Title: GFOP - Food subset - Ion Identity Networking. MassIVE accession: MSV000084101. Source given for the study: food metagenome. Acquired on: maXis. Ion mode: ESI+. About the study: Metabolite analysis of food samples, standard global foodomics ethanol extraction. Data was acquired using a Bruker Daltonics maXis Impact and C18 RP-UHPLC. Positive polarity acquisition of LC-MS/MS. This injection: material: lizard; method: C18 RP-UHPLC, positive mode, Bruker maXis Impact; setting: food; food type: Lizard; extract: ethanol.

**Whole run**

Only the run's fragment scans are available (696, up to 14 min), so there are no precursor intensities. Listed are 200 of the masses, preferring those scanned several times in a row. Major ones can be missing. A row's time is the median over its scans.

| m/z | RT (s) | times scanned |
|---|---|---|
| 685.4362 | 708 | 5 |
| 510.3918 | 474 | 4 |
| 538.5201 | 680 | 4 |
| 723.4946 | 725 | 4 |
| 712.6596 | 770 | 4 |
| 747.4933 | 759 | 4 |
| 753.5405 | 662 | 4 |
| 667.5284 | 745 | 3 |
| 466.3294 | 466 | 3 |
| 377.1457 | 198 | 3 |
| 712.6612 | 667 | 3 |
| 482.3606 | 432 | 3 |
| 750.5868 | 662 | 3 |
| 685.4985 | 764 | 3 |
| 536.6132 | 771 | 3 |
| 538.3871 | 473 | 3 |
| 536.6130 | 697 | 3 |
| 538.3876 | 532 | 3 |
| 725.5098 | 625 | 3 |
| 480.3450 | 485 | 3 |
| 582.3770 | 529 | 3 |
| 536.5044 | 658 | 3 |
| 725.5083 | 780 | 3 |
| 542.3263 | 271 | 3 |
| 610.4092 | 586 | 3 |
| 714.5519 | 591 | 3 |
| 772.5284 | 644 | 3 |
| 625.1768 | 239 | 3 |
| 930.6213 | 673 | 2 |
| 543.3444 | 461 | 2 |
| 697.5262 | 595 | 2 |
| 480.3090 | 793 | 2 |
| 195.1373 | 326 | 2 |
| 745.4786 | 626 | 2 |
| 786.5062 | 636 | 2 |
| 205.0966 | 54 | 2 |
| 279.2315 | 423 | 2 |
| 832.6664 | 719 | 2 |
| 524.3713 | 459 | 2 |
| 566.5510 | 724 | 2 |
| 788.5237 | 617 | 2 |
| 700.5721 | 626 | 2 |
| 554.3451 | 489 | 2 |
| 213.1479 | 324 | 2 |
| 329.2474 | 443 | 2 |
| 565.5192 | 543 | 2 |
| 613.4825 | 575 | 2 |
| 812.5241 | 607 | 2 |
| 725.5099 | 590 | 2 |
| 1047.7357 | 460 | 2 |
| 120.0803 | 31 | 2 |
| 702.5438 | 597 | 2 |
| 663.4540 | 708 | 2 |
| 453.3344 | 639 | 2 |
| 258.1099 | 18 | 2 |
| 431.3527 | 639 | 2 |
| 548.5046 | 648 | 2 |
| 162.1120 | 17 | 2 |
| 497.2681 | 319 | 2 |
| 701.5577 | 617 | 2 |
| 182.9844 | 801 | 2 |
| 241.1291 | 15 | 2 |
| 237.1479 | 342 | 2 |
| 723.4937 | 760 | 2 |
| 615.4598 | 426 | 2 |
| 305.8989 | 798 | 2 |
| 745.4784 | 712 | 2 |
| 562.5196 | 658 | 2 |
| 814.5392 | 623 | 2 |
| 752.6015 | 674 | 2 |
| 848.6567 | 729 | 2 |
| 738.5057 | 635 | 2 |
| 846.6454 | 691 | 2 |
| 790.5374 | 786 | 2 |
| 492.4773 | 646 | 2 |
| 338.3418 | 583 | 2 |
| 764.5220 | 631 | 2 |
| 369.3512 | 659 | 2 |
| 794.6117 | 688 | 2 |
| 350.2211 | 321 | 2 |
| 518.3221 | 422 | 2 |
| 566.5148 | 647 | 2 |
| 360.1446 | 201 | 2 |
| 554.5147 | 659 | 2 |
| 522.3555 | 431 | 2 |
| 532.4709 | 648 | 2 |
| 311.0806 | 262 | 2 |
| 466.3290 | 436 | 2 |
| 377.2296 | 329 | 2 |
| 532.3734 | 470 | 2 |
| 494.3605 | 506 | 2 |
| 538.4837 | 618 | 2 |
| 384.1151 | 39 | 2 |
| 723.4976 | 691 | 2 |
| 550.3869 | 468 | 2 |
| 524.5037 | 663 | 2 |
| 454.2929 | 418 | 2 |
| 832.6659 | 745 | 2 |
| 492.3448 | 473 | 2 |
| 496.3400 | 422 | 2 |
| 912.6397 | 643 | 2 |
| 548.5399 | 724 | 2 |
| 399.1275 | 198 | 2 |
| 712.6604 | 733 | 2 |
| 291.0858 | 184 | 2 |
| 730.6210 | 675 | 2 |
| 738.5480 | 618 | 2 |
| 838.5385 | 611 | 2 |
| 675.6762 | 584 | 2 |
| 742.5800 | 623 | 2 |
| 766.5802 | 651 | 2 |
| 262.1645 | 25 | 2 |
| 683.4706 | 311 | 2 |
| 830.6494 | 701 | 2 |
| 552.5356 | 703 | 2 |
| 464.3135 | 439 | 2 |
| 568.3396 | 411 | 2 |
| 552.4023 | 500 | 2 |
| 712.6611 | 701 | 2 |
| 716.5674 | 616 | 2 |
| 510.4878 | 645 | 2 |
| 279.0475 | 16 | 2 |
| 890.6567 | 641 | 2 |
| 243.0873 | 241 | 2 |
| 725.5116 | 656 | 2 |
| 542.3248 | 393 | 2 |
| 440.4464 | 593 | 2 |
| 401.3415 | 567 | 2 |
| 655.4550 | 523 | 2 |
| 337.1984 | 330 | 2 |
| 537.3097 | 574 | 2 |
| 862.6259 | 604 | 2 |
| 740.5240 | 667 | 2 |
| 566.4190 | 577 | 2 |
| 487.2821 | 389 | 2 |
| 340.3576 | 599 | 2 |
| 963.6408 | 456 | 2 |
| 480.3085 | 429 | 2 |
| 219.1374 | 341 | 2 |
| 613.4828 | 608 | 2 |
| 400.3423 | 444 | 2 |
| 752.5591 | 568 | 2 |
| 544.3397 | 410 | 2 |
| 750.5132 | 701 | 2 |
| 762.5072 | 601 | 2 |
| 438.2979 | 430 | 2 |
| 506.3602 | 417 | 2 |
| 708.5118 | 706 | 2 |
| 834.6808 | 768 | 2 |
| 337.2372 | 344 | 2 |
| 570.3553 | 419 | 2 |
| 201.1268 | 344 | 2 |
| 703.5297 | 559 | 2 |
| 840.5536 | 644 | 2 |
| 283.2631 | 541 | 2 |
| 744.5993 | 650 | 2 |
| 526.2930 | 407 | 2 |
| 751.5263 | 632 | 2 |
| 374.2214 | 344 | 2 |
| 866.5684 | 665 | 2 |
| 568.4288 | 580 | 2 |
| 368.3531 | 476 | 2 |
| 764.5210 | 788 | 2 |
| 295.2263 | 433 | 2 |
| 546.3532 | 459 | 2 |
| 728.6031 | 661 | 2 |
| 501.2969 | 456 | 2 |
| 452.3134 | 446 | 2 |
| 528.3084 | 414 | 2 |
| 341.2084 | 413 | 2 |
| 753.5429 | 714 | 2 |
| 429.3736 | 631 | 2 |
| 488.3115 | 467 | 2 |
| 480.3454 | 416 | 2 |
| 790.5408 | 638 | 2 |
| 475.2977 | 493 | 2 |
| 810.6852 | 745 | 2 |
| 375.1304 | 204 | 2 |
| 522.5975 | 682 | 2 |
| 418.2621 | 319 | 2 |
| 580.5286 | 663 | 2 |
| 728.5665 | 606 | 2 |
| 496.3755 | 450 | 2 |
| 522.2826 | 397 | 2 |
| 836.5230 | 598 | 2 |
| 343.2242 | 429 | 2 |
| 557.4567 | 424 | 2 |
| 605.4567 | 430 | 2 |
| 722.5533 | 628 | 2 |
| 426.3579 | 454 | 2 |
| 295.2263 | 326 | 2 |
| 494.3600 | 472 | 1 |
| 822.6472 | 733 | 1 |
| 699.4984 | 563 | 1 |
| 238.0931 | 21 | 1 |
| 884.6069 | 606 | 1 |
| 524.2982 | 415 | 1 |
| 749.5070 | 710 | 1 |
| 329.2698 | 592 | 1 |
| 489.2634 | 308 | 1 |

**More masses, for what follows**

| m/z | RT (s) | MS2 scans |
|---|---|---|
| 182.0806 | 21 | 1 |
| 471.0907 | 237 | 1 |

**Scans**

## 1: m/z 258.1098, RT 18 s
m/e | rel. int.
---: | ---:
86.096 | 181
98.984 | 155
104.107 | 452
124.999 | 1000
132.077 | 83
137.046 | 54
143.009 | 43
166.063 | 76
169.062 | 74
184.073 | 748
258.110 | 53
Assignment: [M+H]+, C8H20NO6P, O=P([O-])(OCC[N+](C)(C)C)OCC(O)CO, Glycero-3-phosphocholine [level 2]. (Lipids and lipid-like molecules / Glycerophospholipids).
Fragment ions: m/z 86.096 C5H12N+ | m/z 98.984 H4O4P+ | m/z 104.107 C5H14NO+ choline | m/z 124.999 C2H6O4P+ | m/z 166.063 C5H13NO3P+ from *P(=O)([O-])OCC[N+](C)(C)C | m/z 184.073 C5H15NO4P+ phosphocholine head group | m/z 258.110 C8H21NO6P+ precursor

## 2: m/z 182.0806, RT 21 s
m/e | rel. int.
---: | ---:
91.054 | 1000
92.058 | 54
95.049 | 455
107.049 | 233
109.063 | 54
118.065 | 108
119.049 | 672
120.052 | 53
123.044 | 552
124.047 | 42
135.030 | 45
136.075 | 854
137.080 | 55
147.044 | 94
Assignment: [M+H]+ of Tyrosine (C9H11NO3); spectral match. NC(Cc1ccc(O)cc1)C(=O)O. Belongs to Carboxylic acids and derivatives.
Fragment ions: m/z 91.054 C7H7+ benzyl/tropylium | m/z 95.049 C6H7O+ from *c1ccc(O)cc1 | m/z 107.049 C7H7O+ hydroxybenzyl | m/z 109.063 C7H9O+ from *Cc1ccc(O)cc1 | m/z 118.065 C8H8N+ | m/z 119.049 C8H7O+ | m/z 123.044 C7H7O2+ | m/z 136.075 C8H10NO+ tyrosine immonium | m/z 147.044 C9H7O2+

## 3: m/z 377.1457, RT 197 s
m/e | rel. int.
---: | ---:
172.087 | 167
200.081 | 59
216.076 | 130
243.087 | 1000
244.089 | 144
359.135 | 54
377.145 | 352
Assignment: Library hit: Riboflavin; C17H20N4O6; [M+H]+; Cc1cc2nc3c(O)nc(=O)nc-3n(CC(O)C(O)C(O)CO)c2cc1C. Compound class: Organoheterocyclic compounds / Pteridines and derivatives.
Fragment ions: m/z 172.087 C10H10N3+ | m/z 200.081 C11H10N3O+ | m/z 243.087 C12H11N4O2+ from *n1c2nc(=O)nc(O)c-2nc2cc(C)c(C)cc21 | m/z 359.135 C17H19N4O5+ | m/z 377.145 C17H21N4O6+ precursor

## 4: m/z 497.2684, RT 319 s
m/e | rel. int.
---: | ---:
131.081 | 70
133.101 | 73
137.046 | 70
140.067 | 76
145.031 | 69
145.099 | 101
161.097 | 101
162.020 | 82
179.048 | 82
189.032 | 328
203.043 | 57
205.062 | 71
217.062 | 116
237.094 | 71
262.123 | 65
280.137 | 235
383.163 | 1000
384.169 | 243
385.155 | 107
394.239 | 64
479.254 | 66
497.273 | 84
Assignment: [M+H]+ of C25H40N2O6S; a weak lead is LTD4, CCCCCC=CCC=CC=CC=CC(SCC(N)C(=O)NCC(=O)O)C(O)CCCC(=O)O or something close to it. (p = 0.58).
Fragment ions: m/z 131.081 C5H11N2O2+ | m/z 133.101 C10H13+ | m/z 145.031 C6H9O2S+ | m/z 161.097 C11H13O+ | m/z 237.094 C13H17O2S+ | m/z 280.137 C15H22NO2S+ | m/z 383.163 C18H27N2O5S+ | m/z 385.155 C18H27NO6S+• | m/z 394.239 C22H36NO3S+

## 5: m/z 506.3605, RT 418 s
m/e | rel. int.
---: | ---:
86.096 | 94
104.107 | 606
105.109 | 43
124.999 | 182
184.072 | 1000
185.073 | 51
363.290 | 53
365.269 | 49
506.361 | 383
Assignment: [M+H]+ of LPC O-18:2, C26H52NO6P. (p = 0.93).
Fragment ions: m/z 86.096 C5H12N+ | m/z 104.107 C5H14NO+ | m/z 124.999 C2H6O4P+ | m/z 184.072 C5H15NO4P+ | m/z 506.361 C26H53NO6P+ precursor

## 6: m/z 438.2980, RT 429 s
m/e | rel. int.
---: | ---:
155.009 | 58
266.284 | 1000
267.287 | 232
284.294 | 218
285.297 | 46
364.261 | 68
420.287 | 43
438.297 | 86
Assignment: Lipid LPE O-16:1 (C21H44NO6P, [M+H]+), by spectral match. Compound class: ether lysophosphatidylethanolamine.
Fragment ions: m/z 155.009 C3H8O5P+ | m/z 266.284 C18H36N+ | m/z 284.294 C18H38NO+ | m/z 364.261 C18H39NO4P+ | m/z 420.287 C21H43NO5P+ | m/z 438.297 C21H45NO6P+ precursor

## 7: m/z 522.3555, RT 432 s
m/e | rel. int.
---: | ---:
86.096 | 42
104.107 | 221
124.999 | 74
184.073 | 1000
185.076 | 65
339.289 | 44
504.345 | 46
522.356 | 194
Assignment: [M+H]+ of LPC 18:1, C26H52NO7P (rule-based lipid annotation). The chain is known only by its carbons and double bonds.
Fragment ions: m/z 86.096 C5H12N+ | m/z 104.107 C5H14NO+ | m/z 124.999 C2H6O4P+ | m/z 184.073 C5H15NO4P+ | m/z 339.289 C21H39O3+ | m/z 504.345 C26H51NO6P+ | m/z 522.356 C26H53NO7P+ precursor

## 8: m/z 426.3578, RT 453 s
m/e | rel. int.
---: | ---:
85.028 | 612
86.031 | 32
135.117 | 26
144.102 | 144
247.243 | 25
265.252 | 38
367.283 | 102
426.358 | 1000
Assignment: Level 3: CAR 18:1 | C25H47NO4 | [M+H]+. Double-bond position and branching are not determined.
Fragment ions: m/z 85.028 C4H5O2+ | m/z 135.117 C10H15+ | m/z 144.102 C7H14NO2+ | m/z 265.252 C18H33O+ | m/z 367.283 C22H39O4+ | m/z 426.358 C25H48NO4+ precursor

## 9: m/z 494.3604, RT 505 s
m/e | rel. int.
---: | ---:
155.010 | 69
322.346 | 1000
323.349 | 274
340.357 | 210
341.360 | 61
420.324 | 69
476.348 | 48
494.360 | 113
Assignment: LPE O-20:1, C25H52NO6P, [M+H]+ (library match). The chain is known only by its carbons and double bonds. (ether lysophosphatidylethanolamine).
Fragment ions: m/z 155.010 C3H8O5P+ | m/z 322.346 C22H44N+ | m/z 340.357 C22H46NO+ | m/z 420.324 C22H47NO4P+ | m/z 476.348 C25H51NO5P+ | m/z 494.360 C25H53NO6P+ precursor

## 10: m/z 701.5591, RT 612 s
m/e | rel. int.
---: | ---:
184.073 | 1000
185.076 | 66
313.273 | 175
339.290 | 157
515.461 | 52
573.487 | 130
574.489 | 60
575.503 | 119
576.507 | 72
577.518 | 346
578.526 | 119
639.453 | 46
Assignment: Lipid: SM 34:2;O2 (C39H77N2O6P, [M+H]+).
Fragment ions: m/z 184.073 C5H15NO4P+ | m/z 313.273 C19H37O3+ | m/z 576.507 C33H71NO4P+ | m/z 578.526 C33H73NO4P+

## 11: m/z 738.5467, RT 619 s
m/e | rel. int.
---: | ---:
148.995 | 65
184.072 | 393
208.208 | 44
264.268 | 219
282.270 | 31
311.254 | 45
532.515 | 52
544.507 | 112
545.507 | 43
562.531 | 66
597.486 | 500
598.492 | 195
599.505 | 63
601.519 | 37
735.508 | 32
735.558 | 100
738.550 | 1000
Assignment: [M+H]+ of PC O-34:5, C42H76NO7P (rule-based lipid annotation).
Fragment ions: m/z 184.072 C5H15NO4P+ | m/z 264.268 C18H34N+ | m/z 544.507 C36H66NO2+ | m/z 545.507 C40H65+ | m/z 601.519 C39H69O4+

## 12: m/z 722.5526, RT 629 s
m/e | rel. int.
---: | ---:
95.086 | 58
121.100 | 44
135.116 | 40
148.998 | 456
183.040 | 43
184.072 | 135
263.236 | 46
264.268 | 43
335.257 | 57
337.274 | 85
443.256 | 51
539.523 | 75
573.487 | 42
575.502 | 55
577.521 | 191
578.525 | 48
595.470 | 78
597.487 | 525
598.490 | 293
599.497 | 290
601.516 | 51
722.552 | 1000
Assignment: Likely the lipid HexCer 34:1;O2 (C40H77NO8, [M+Na]+). Another ion of the same compound would help confirm this. (p = 0.80).
Fragment ions: m/z 95.086 C7H11+ | m/z 121.100 C9H13+ | m/z 135.116 C10H15+ | m/z 263.236 C18H31O+ | m/z 264.268 C18H34N+ | m/z 335.257 C21H35O3+ | m/z 337.274 C21H37O3+ | m/z 573.487 C37H65O4+ | m/z 575.502 C37H67O4+ | m/z 597.487 C39H65O4+ | m/z 599.497 C37H68NaO4+ | m/z 722.552 C40H77NNaO8+ precursor

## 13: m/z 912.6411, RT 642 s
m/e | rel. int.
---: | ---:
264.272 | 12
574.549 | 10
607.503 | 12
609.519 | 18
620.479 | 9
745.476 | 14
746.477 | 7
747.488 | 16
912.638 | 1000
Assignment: Likely the lipid Hex2Cer 36:1;O2 (C48H91NO13, [M+Na]+). Another ion of the same compound would help confirm this. (p = 0.88).
Fragment ions: m/z 574.549 C36H73NNaO2+ | m/z 609.519 C39H70NaO3+ | m/z 747.488 C39H71O13+ | m/z 912.638 C48H91NNaO13+ precursor

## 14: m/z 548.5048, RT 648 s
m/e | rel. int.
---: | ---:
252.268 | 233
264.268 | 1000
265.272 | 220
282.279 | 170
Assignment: Lipid: Cer 18:1;O2/17:2 (C35H65NO3, [M+H]+).
Fragment ions: m/z 252.268 C17H34N+ | m/z 264.268 C18H34N+ | m/z 282.279 C18H36NO+

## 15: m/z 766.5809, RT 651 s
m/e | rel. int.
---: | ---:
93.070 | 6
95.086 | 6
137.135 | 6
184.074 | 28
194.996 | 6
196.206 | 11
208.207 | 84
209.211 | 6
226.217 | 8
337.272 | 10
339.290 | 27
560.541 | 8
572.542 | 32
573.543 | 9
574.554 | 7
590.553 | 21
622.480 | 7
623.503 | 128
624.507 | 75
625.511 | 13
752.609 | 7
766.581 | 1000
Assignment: A weak lead: HexCer 36:1;O3, C42H81NO9, [M+Na]+. Another ion of the same compound would help confirm this. (p = 0.54).
Fragment ions: m/z 93.070 C7H9+ | m/z 95.086 C7H11+ | m/z 196.206 C13H26N+ | m/z 226.217 C14H28NO+ | m/z 337.272 C21H37O3+ | m/z 339.290 C24H37N+• | m/z 560.541 C37H70NO2+ | m/z 623.503 C41H67O4+ | m/z 766.581 C42H81NNaO9+ precursor

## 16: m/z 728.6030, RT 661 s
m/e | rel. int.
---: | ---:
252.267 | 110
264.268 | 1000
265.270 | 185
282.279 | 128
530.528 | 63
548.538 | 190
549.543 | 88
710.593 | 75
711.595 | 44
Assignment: hexosylceramide; HexCer 18:1;O2/18:0; C42H81NO8; [M+H]+.
Fragment ions: m/z 252.267 C17H34N+ | m/z 264.268 C18H34N+ | m/z 282.279 C18H36NO+ | m/z 530.528 C36H68NO+ | m/z 548.538 C36H70NO2+ | m/z 710.593 C42H80NO7+

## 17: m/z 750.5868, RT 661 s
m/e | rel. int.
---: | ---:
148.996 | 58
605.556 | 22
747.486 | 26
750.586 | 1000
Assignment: Elutes with scan 16, and the two masses fit one molecule, C42H81NO8, as [M+H]+ there and [M+Na]+ here. A weak lead: HexCer 36:1;O2, C42H81NO8, [M+Na]+. Another ion of the same compound would help confirm this. (p = 0.57)

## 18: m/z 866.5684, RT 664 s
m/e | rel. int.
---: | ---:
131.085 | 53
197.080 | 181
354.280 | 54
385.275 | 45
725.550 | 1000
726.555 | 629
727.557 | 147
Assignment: PE 46:11, C51H80NO8P, [M+H]+; phosphatidylethanolamine by its class-specific fragments.
Fragment ions: m/z 131.085 C10H11+ | m/z 197.080 C10H13O4+ | m/z 725.550 C49H73O4+ | m/z 726.555 C45H77NO4P+

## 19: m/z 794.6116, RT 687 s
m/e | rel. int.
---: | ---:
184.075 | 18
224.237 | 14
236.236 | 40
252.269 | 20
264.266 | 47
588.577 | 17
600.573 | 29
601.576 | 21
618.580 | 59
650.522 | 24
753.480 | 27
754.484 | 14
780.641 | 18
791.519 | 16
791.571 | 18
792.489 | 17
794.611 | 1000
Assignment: Likely the lipid HexCer 38:1;O3 (C44H85NO9, [M+Na]+). Another ion of the same compound would help confirm this. (p = 0.90).
Fragment ions: m/z 184.075 C12H10NO+ | m/z 224.237 C15H30N+ | m/z 236.236 C16H30N+ | m/z 264.266 C16H35NNa+ | m/z 601.576 C37H77O5+ | m/z 794.611 C44H85NNaO9+ precursor

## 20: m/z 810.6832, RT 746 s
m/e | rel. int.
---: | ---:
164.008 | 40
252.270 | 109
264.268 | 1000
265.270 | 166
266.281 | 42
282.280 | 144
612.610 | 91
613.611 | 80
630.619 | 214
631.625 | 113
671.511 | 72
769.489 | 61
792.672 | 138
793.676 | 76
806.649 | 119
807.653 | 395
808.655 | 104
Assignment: Lipid: HexCer 18:1;O2/24:1 (C48H91NO8, [M+H]+).
Fragment ions: m/z 264.268 C18H34N+ | m/z 613.611 C39H81O4+ | m/z 630.619 C42H80NO2+

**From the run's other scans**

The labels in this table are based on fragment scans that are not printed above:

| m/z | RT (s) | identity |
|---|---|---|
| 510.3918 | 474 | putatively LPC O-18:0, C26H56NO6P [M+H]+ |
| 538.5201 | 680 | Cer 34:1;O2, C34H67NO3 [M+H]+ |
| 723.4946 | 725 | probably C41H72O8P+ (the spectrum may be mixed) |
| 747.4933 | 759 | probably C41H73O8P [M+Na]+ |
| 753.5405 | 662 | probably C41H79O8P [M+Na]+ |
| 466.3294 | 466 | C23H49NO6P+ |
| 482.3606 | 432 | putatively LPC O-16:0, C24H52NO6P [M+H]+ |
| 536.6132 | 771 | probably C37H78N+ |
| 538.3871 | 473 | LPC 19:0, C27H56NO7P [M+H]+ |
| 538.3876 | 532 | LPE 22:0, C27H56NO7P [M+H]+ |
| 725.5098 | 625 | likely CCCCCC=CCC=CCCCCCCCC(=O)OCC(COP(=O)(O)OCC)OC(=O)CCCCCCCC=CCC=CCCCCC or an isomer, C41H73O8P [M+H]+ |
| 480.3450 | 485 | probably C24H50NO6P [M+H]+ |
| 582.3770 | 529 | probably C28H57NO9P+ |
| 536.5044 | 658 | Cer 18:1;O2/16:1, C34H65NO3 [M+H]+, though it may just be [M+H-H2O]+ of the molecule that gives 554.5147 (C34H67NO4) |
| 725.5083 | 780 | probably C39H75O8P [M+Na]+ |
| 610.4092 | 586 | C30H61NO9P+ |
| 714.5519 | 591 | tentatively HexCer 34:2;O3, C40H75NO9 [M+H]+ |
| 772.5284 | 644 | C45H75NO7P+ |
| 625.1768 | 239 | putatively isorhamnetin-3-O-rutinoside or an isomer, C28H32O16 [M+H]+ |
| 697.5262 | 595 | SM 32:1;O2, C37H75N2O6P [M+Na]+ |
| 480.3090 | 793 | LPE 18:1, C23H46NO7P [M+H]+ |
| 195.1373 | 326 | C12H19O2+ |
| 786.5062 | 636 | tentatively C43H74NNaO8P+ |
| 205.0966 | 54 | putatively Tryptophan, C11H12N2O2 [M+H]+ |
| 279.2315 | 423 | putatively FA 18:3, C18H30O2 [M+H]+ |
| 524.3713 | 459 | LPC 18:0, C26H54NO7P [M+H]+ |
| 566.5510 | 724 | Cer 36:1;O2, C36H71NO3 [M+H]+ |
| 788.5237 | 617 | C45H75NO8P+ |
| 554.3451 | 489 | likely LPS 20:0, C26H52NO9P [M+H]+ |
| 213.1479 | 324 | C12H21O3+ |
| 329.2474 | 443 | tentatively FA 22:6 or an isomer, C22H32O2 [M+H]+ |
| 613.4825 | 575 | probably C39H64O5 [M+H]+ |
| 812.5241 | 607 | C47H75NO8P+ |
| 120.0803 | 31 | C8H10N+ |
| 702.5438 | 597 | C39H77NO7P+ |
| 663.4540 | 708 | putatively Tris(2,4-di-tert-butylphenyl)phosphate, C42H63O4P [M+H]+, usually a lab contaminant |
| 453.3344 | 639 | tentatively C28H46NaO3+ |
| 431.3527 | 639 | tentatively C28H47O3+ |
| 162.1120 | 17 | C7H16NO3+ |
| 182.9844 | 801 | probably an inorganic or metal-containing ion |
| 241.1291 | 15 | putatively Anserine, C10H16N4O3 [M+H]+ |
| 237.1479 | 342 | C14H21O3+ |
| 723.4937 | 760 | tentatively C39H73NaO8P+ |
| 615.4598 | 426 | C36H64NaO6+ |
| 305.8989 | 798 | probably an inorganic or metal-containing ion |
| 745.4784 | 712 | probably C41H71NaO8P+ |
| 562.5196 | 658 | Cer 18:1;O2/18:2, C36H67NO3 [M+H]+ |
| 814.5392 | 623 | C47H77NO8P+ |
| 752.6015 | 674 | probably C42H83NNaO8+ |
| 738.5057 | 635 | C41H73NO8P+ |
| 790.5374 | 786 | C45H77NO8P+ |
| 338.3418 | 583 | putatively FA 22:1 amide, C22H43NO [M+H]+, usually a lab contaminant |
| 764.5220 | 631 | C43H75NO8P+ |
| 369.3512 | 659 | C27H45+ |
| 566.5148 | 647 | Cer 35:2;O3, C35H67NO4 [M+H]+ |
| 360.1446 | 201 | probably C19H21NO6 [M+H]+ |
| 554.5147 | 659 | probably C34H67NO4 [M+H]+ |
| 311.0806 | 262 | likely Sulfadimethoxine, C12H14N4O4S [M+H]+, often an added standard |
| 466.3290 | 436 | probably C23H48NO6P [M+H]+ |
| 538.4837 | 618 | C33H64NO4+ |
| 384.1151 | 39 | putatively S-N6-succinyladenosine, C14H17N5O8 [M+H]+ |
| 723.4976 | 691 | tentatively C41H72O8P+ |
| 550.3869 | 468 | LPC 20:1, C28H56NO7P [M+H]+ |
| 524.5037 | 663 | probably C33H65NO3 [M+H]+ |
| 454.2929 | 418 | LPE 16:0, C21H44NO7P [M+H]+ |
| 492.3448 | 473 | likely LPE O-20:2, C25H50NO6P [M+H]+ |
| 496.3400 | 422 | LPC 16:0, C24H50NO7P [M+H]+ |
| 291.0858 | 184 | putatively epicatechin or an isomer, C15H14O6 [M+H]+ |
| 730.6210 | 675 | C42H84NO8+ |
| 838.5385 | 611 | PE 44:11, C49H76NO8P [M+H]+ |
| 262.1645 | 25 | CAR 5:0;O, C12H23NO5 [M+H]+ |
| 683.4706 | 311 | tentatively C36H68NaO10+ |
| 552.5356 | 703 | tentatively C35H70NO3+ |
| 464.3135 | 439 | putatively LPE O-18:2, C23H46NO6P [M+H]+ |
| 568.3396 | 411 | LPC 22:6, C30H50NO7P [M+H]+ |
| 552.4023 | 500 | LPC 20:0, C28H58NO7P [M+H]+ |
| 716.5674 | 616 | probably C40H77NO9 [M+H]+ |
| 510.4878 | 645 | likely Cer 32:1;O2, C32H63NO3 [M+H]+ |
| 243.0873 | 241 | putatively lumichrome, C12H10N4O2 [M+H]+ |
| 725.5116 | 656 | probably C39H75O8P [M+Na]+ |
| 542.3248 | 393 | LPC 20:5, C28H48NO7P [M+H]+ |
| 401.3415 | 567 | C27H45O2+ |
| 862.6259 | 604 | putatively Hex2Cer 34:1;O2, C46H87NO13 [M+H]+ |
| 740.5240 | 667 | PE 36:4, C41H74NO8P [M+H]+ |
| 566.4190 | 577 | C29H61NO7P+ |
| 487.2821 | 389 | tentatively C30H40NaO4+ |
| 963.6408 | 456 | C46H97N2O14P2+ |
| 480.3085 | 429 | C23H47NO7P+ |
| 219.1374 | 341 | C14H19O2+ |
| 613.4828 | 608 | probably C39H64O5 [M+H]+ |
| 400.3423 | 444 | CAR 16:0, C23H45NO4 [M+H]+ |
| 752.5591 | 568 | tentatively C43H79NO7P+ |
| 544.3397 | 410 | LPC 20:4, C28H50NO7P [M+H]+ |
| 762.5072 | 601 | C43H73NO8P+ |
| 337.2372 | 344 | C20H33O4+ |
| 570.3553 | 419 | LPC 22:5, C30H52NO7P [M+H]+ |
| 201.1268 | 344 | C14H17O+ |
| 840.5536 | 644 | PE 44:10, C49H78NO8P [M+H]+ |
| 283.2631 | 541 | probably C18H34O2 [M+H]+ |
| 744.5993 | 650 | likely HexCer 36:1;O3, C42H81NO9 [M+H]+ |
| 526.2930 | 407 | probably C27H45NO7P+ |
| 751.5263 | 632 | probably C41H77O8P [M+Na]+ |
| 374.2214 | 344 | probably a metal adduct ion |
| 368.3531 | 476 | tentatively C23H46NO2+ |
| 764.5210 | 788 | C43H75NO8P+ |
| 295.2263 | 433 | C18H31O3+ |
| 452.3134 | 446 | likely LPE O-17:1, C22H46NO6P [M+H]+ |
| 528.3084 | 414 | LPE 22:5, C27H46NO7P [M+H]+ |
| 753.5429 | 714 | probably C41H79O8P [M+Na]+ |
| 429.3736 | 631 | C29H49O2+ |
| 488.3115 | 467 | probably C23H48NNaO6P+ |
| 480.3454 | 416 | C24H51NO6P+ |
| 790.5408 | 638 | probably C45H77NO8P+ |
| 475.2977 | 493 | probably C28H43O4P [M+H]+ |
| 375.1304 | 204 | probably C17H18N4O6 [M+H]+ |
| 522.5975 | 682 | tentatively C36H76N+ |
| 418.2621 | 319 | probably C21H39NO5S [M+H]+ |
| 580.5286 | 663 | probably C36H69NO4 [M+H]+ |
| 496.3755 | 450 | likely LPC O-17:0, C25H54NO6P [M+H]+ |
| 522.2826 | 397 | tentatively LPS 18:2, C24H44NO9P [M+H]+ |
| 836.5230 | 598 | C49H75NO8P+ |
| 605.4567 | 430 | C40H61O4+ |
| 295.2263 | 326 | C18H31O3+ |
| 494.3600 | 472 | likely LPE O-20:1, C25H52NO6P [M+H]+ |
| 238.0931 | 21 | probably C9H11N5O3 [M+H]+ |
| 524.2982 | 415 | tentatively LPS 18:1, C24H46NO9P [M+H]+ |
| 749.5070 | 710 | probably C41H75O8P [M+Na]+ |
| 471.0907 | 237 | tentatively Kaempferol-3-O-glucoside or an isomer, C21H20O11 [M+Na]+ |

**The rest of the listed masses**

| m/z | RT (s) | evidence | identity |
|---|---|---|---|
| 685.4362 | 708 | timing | probably [M+Na]+ of the molecule that gives 663.4540 (putatively Tris(2,4-di-tert-butylphenyl)phosphate), usually a lab contaminant |
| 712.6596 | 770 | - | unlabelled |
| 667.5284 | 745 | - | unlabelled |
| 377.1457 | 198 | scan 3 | putatively Riboflavin, C17H20N4O6 [M+H]+ |
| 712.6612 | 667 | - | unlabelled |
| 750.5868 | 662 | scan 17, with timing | probably [M+Na]+ of the molecule that gives 728.6031 (HexCer 18:1;O2/18:0) |
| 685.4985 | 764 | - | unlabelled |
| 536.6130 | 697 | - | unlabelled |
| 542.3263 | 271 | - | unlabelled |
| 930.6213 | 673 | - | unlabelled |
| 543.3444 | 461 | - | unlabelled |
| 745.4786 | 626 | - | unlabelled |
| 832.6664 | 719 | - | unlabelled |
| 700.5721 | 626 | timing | probably [M+H]+ of the molecule that gives 722.5533 (likely HexCer 34:1;O2) |
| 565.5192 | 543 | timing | probably [2M+H]+ of the molecule that gives 283.2631 (C18H34O2) |
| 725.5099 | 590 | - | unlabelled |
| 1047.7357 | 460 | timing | probably [2M+H]+ of the molecule that gives 524.3713 (LPC 18:0) |
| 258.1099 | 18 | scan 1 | putatively Glycero-3-phosphocholine, C8H20NO6P [M+H]+ |
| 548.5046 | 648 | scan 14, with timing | Cer 18:1;O2/17:2, C35H65NO3 [M+H]+, though it may just be [M+H-H2O]+ of the molecule that gives 566.5148 (Cer 35:2;O3) |
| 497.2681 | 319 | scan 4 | tentatively LTD4 or an isomer, C25H40N2O6S [M+H]+ |
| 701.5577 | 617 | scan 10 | SM 34:2;O2, C39H77N2O6P [M+H]+ |
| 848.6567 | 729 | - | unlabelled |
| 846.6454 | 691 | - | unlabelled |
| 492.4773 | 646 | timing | probably [M+H-H2O]+ of the molecule that gives 510.4878 (likely Cer 32:1;O2) |
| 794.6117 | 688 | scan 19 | likely HexCer 38:1;O3, C44H85NO9 [M+Na]+ |
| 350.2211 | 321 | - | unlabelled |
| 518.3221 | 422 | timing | probably [M+Na]+ of the molecule that gives 496.3400 (LPC 16:0) |
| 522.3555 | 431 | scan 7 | LPC 18:1, C26H52NO7P [M+H]+ |
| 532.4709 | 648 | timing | probably [M+Na]+ of the molecule that gives 510.4878 (likely Cer 32:1;O2) |
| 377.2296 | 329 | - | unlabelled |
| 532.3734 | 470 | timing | probably [M+Na]+ of the molecule that gives 510.3918 (putatively LPC O-18:0) |
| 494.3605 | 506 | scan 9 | putatively LPE O-20:1, C25H52NO6P [M+H]+ |
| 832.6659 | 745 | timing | probably [M+Na]+ of the molecule that gives 810.6852 (HexCer 18:1;O2/24:1) |
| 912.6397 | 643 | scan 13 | likely Hex2Cer 36:1;O2, C48H91NO13 [M+Na]+ |
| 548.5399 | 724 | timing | probably [M+H-H2O]+ of the molecule that gives 566.5510 (Cer 36:1;O2) |
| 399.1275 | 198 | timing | probably [M+Na]+ of the molecule that gives 377.1457 (putatively Riboflavin) |
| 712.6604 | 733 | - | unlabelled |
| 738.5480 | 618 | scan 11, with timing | PC O-34:5, C42H76NO7P [M+H]+, though it may just be [M+Na]+ of the molecule that gives 716.5674 (C40H77NO9) |
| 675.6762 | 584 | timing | probably [2M+H]+ of the molecule that gives 338.3418 (putatively FA 22:1 amide), usually a lab contaminant |
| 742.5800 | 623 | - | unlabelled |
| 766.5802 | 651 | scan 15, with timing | probably [M+Na]+ of the molecule that gives 744.5993 (likely HexCer 36:1;O3) |
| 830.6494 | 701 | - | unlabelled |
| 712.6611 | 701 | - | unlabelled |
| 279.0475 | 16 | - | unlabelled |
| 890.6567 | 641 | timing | probably [M+H]+ of the molecule that gives 912.6397 (likely Hex2Cer 36:1;O2) |
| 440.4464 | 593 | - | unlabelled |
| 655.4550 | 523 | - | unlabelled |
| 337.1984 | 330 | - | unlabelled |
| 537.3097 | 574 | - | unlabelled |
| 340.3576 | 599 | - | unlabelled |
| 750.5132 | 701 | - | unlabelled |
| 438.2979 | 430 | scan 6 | putatively LPE O-16:1, C21H44NO6P [M+H]+ |
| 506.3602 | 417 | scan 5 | LPC O-18:2, C26H52NO6P [M+H]+ |
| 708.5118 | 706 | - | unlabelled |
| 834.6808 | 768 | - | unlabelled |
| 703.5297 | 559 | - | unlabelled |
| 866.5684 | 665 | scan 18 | PE 46:11, C51H80NO8P [M+H]+ |
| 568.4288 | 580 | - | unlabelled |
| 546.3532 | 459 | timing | probably [M+Na]+ of the molecule that gives 524.3713 (LPC 18:0) |
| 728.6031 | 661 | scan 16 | HexCer 18:1;O2/18:0, C42H81NO8 [M+H]+ |
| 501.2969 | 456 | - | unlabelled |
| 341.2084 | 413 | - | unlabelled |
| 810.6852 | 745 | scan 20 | HexCer 18:1;O2/24:1, C48H91NO8 [M+H]+ |
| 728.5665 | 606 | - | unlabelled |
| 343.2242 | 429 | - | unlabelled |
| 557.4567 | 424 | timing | probably [2M+H]+ of the molecule that gives 279.2315 (putatively FA 18:3) |
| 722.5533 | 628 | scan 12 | likely HexCer 34:1;O2, C40H77NO8 [M+Na]+ |
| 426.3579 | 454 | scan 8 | CAR 18:1, C25H47NO4 [M+H]+ |
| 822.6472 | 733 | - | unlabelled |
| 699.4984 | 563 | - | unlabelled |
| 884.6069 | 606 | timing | probably [M+Na]+ of the molecule that gives 862.6259 (putatively Hex2Cer 34:1;O2) |
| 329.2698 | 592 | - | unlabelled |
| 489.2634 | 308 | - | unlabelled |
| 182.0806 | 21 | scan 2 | putatively Tyrosine, C9H11NO3 [M+H]+ |

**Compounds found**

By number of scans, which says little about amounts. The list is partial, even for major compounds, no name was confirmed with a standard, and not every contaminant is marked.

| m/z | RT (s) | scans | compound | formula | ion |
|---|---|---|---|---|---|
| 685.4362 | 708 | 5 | putatively Tris(2,4-di-tert-butylphenyl)phosphate, usually a lab contaminant | C42H63O4P | probably [M+Na]+ |
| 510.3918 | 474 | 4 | putatively LPC O-18:0 | C26H56NO6P | [M+H]+ |
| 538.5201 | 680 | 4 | Cer 34:1;O2 | C34H67NO3 | [M+H]+ |
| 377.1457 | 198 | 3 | putatively Riboflavin | C17H20N4O6 | [M+H]+ |
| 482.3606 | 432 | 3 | putatively LPC O-16:0 | C24H52NO6P | [M+H]+ |
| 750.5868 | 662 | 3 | HexCer 18:1;O2/18:0 | C42H81NO8 | probably [M+Na]+ |
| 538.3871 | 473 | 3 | LPC 19:0 | C27H56NO7P | [M+H]+ |
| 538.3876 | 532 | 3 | LPE 22:0 | C27H56NO7P | [M+H]+ |
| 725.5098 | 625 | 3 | likely CCCCCC=CCC=CCCCCCCCC(=O)OCC(COP(=O)(O)OCC)OC(=O)CCCCCCCC=CCC=CCCCCC or an isomer | C41H73O8P | [M+H]+ |
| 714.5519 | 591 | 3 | tentatively HexCer 34:2;O3 | C40H75NO9 | [M+H]+ |
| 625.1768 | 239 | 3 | putatively isorhamnetin-3-O-rutinoside or an isomer | C28H32O16 | [M+H]+ |
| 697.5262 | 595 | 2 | SM 32:1;O2 | C37H75N2O6P | [M+Na]+ |
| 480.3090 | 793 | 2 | LPE 18:1 | C23H46NO7P | [M+H]+ |
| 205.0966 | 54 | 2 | putatively Tryptophan | C11H12N2O2 | [M+H]+ |
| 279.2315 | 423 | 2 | putatively FA 18:3 | C18H30O2 | [M+H]+ |
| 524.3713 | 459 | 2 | LPC 18:0 | C26H54NO7P | [M+H]+ |
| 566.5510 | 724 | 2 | Cer 36:1;O2 | C36H71NO3 | [M+H]+ |
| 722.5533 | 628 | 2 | likely HexCer 34:1;O2 | C40H77NO8 | [M+Na]+ |
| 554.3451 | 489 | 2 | likely LPS 20:0 | C26H52NO9P | [M+H]+ |
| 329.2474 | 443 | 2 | tentatively FA 22:6 or an isomer | C22H32O2 | [M+H]+ |
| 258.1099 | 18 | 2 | putatively Glycero-3-phosphocholine | C8H20NO6P | [M+H]+ |
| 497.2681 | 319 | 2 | tentatively LTD4 or an isomer | C25H40N2O6S | [M+H]+ |
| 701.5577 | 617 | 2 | SM 34:2;O2 | C39H77N2O6P | [M+H]+ |
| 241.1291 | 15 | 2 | putatively Anserine | C10H16N4O3 | [M+H]+ |
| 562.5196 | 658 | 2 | Cer 18:1;O2/18:2 | C36H67NO3 | [M+H]+ |
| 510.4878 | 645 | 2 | likely Cer 32:1;O2 | C32H63NO3 | [M+H]+ |
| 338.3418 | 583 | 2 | putatively FA 22:1 amide, usually a lab contaminant | C22H43NO | [M+H]+ |
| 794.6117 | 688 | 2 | likely HexCer 38:1;O3 | C44H85NO9 | [M+Na]+ |
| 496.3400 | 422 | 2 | LPC 16:0 | C24H50NO7P | [M+H]+ |
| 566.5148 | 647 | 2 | Cer 35:2;O3 | C35H67NO4 | [M+H]+ |
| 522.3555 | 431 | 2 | LPC 18:1 | C26H52NO7P | [M+H]+ |
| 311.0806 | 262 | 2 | likely Sulfadimethoxine, often an added standard | C12H14N4O4S | [M+H]+ |
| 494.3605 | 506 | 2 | putatively LPE O-20:1 | C25H52NO6P | [M+H]+ |
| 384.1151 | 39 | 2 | putatively S-N6-succinyladenosine | C14H17N5O8 | [M+H]+ |
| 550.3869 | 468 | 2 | LPC 20:1 | C28H56NO7P | [M+H]+ |
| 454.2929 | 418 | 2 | LPE 16:0 | C21H44NO7P | [M+H]+ |
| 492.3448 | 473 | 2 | likely LPE O-20:2 | C25H50NO6P | [M+H]+ |
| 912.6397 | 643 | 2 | likely Hex2Cer 36:1;O2 | C48H91NO13 | [M+Na]+ |
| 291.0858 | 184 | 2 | putatively epicatechin or an isomer | C15H14O6 | [M+H]+ |
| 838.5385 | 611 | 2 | PE 44:11 | C49H76NO8P | [M+H]+ |
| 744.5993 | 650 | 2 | likely HexCer 36:1;O3 | C42H81NO9 | [M+H]+ |
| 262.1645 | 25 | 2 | CAR 5:0;O | C12H23NO5 | [M+H]+ |
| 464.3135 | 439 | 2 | putatively LPE O-18:2 | C23H46NO6P | [M+H]+ |
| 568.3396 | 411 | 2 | LPC 22:6 | C30H50NO7P | [M+H]+ |
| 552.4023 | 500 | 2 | LPC 20:0 | C28H58NO7P | [M+H]+ |
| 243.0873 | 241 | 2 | putatively lumichrome | C12H10N4O2 | [M+H]+ |
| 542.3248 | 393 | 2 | LPC 20:5 | C28H48NO7P | [M+H]+ |
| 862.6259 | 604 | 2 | putatively Hex2Cer 34:1;O2 | C46H87NO13 | [M+H]+ |
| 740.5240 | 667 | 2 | PE 36:4 | C41H74NO8P | [M+H]+ |
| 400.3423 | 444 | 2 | CAR 16:0 | C23H45NO4 | [M+H]+ |
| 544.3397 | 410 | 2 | LPC 20:4 | C28H50NO7P | [M+H]+ |
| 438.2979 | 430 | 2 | putatively LPE O-16:1 | C21H44NO6P | [M+H]+ |
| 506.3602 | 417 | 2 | LPC O-18:2 | C26H52NO6P | [M+H]+ |
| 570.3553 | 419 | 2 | LPC 22:5 | C30H52NO7P | [M+H]+ |
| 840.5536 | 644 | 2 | PE 44:10 | C49H78NO8P | [M+H]+ |
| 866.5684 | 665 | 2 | PE 46:11 | C51H80NO8P | [M+H]+ |
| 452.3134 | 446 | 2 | likely LPE O-17:1 | C22H46NO6P | [M+H]+ |
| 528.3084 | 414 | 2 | LPE 22:5 | C27H46NO7P | [M+H]+ |
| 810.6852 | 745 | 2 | HexCer 18:1;O2/24:1 | C48H91NO8 | [M+H]+ |
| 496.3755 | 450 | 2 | likely LPC O-17:0 | C25H54NO6P | [M+H]+ |
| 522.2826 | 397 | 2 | tentatively LPS 18:2 | C24H44NO9P | [M+H]+ |
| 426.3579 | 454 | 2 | CAR 18:1 | C25H47NO4 | [M+H]+ |
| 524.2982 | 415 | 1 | tentatively LPS 18:1 | C24H46NO9P | [M+H]+ |
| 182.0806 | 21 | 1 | putatively Tyrosine | C9H11NO3 | [M+H]+ |
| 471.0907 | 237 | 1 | tentatively Kaempferol-3-O-glucoside or an isomer | C21H20O11 | [M+Na]+ |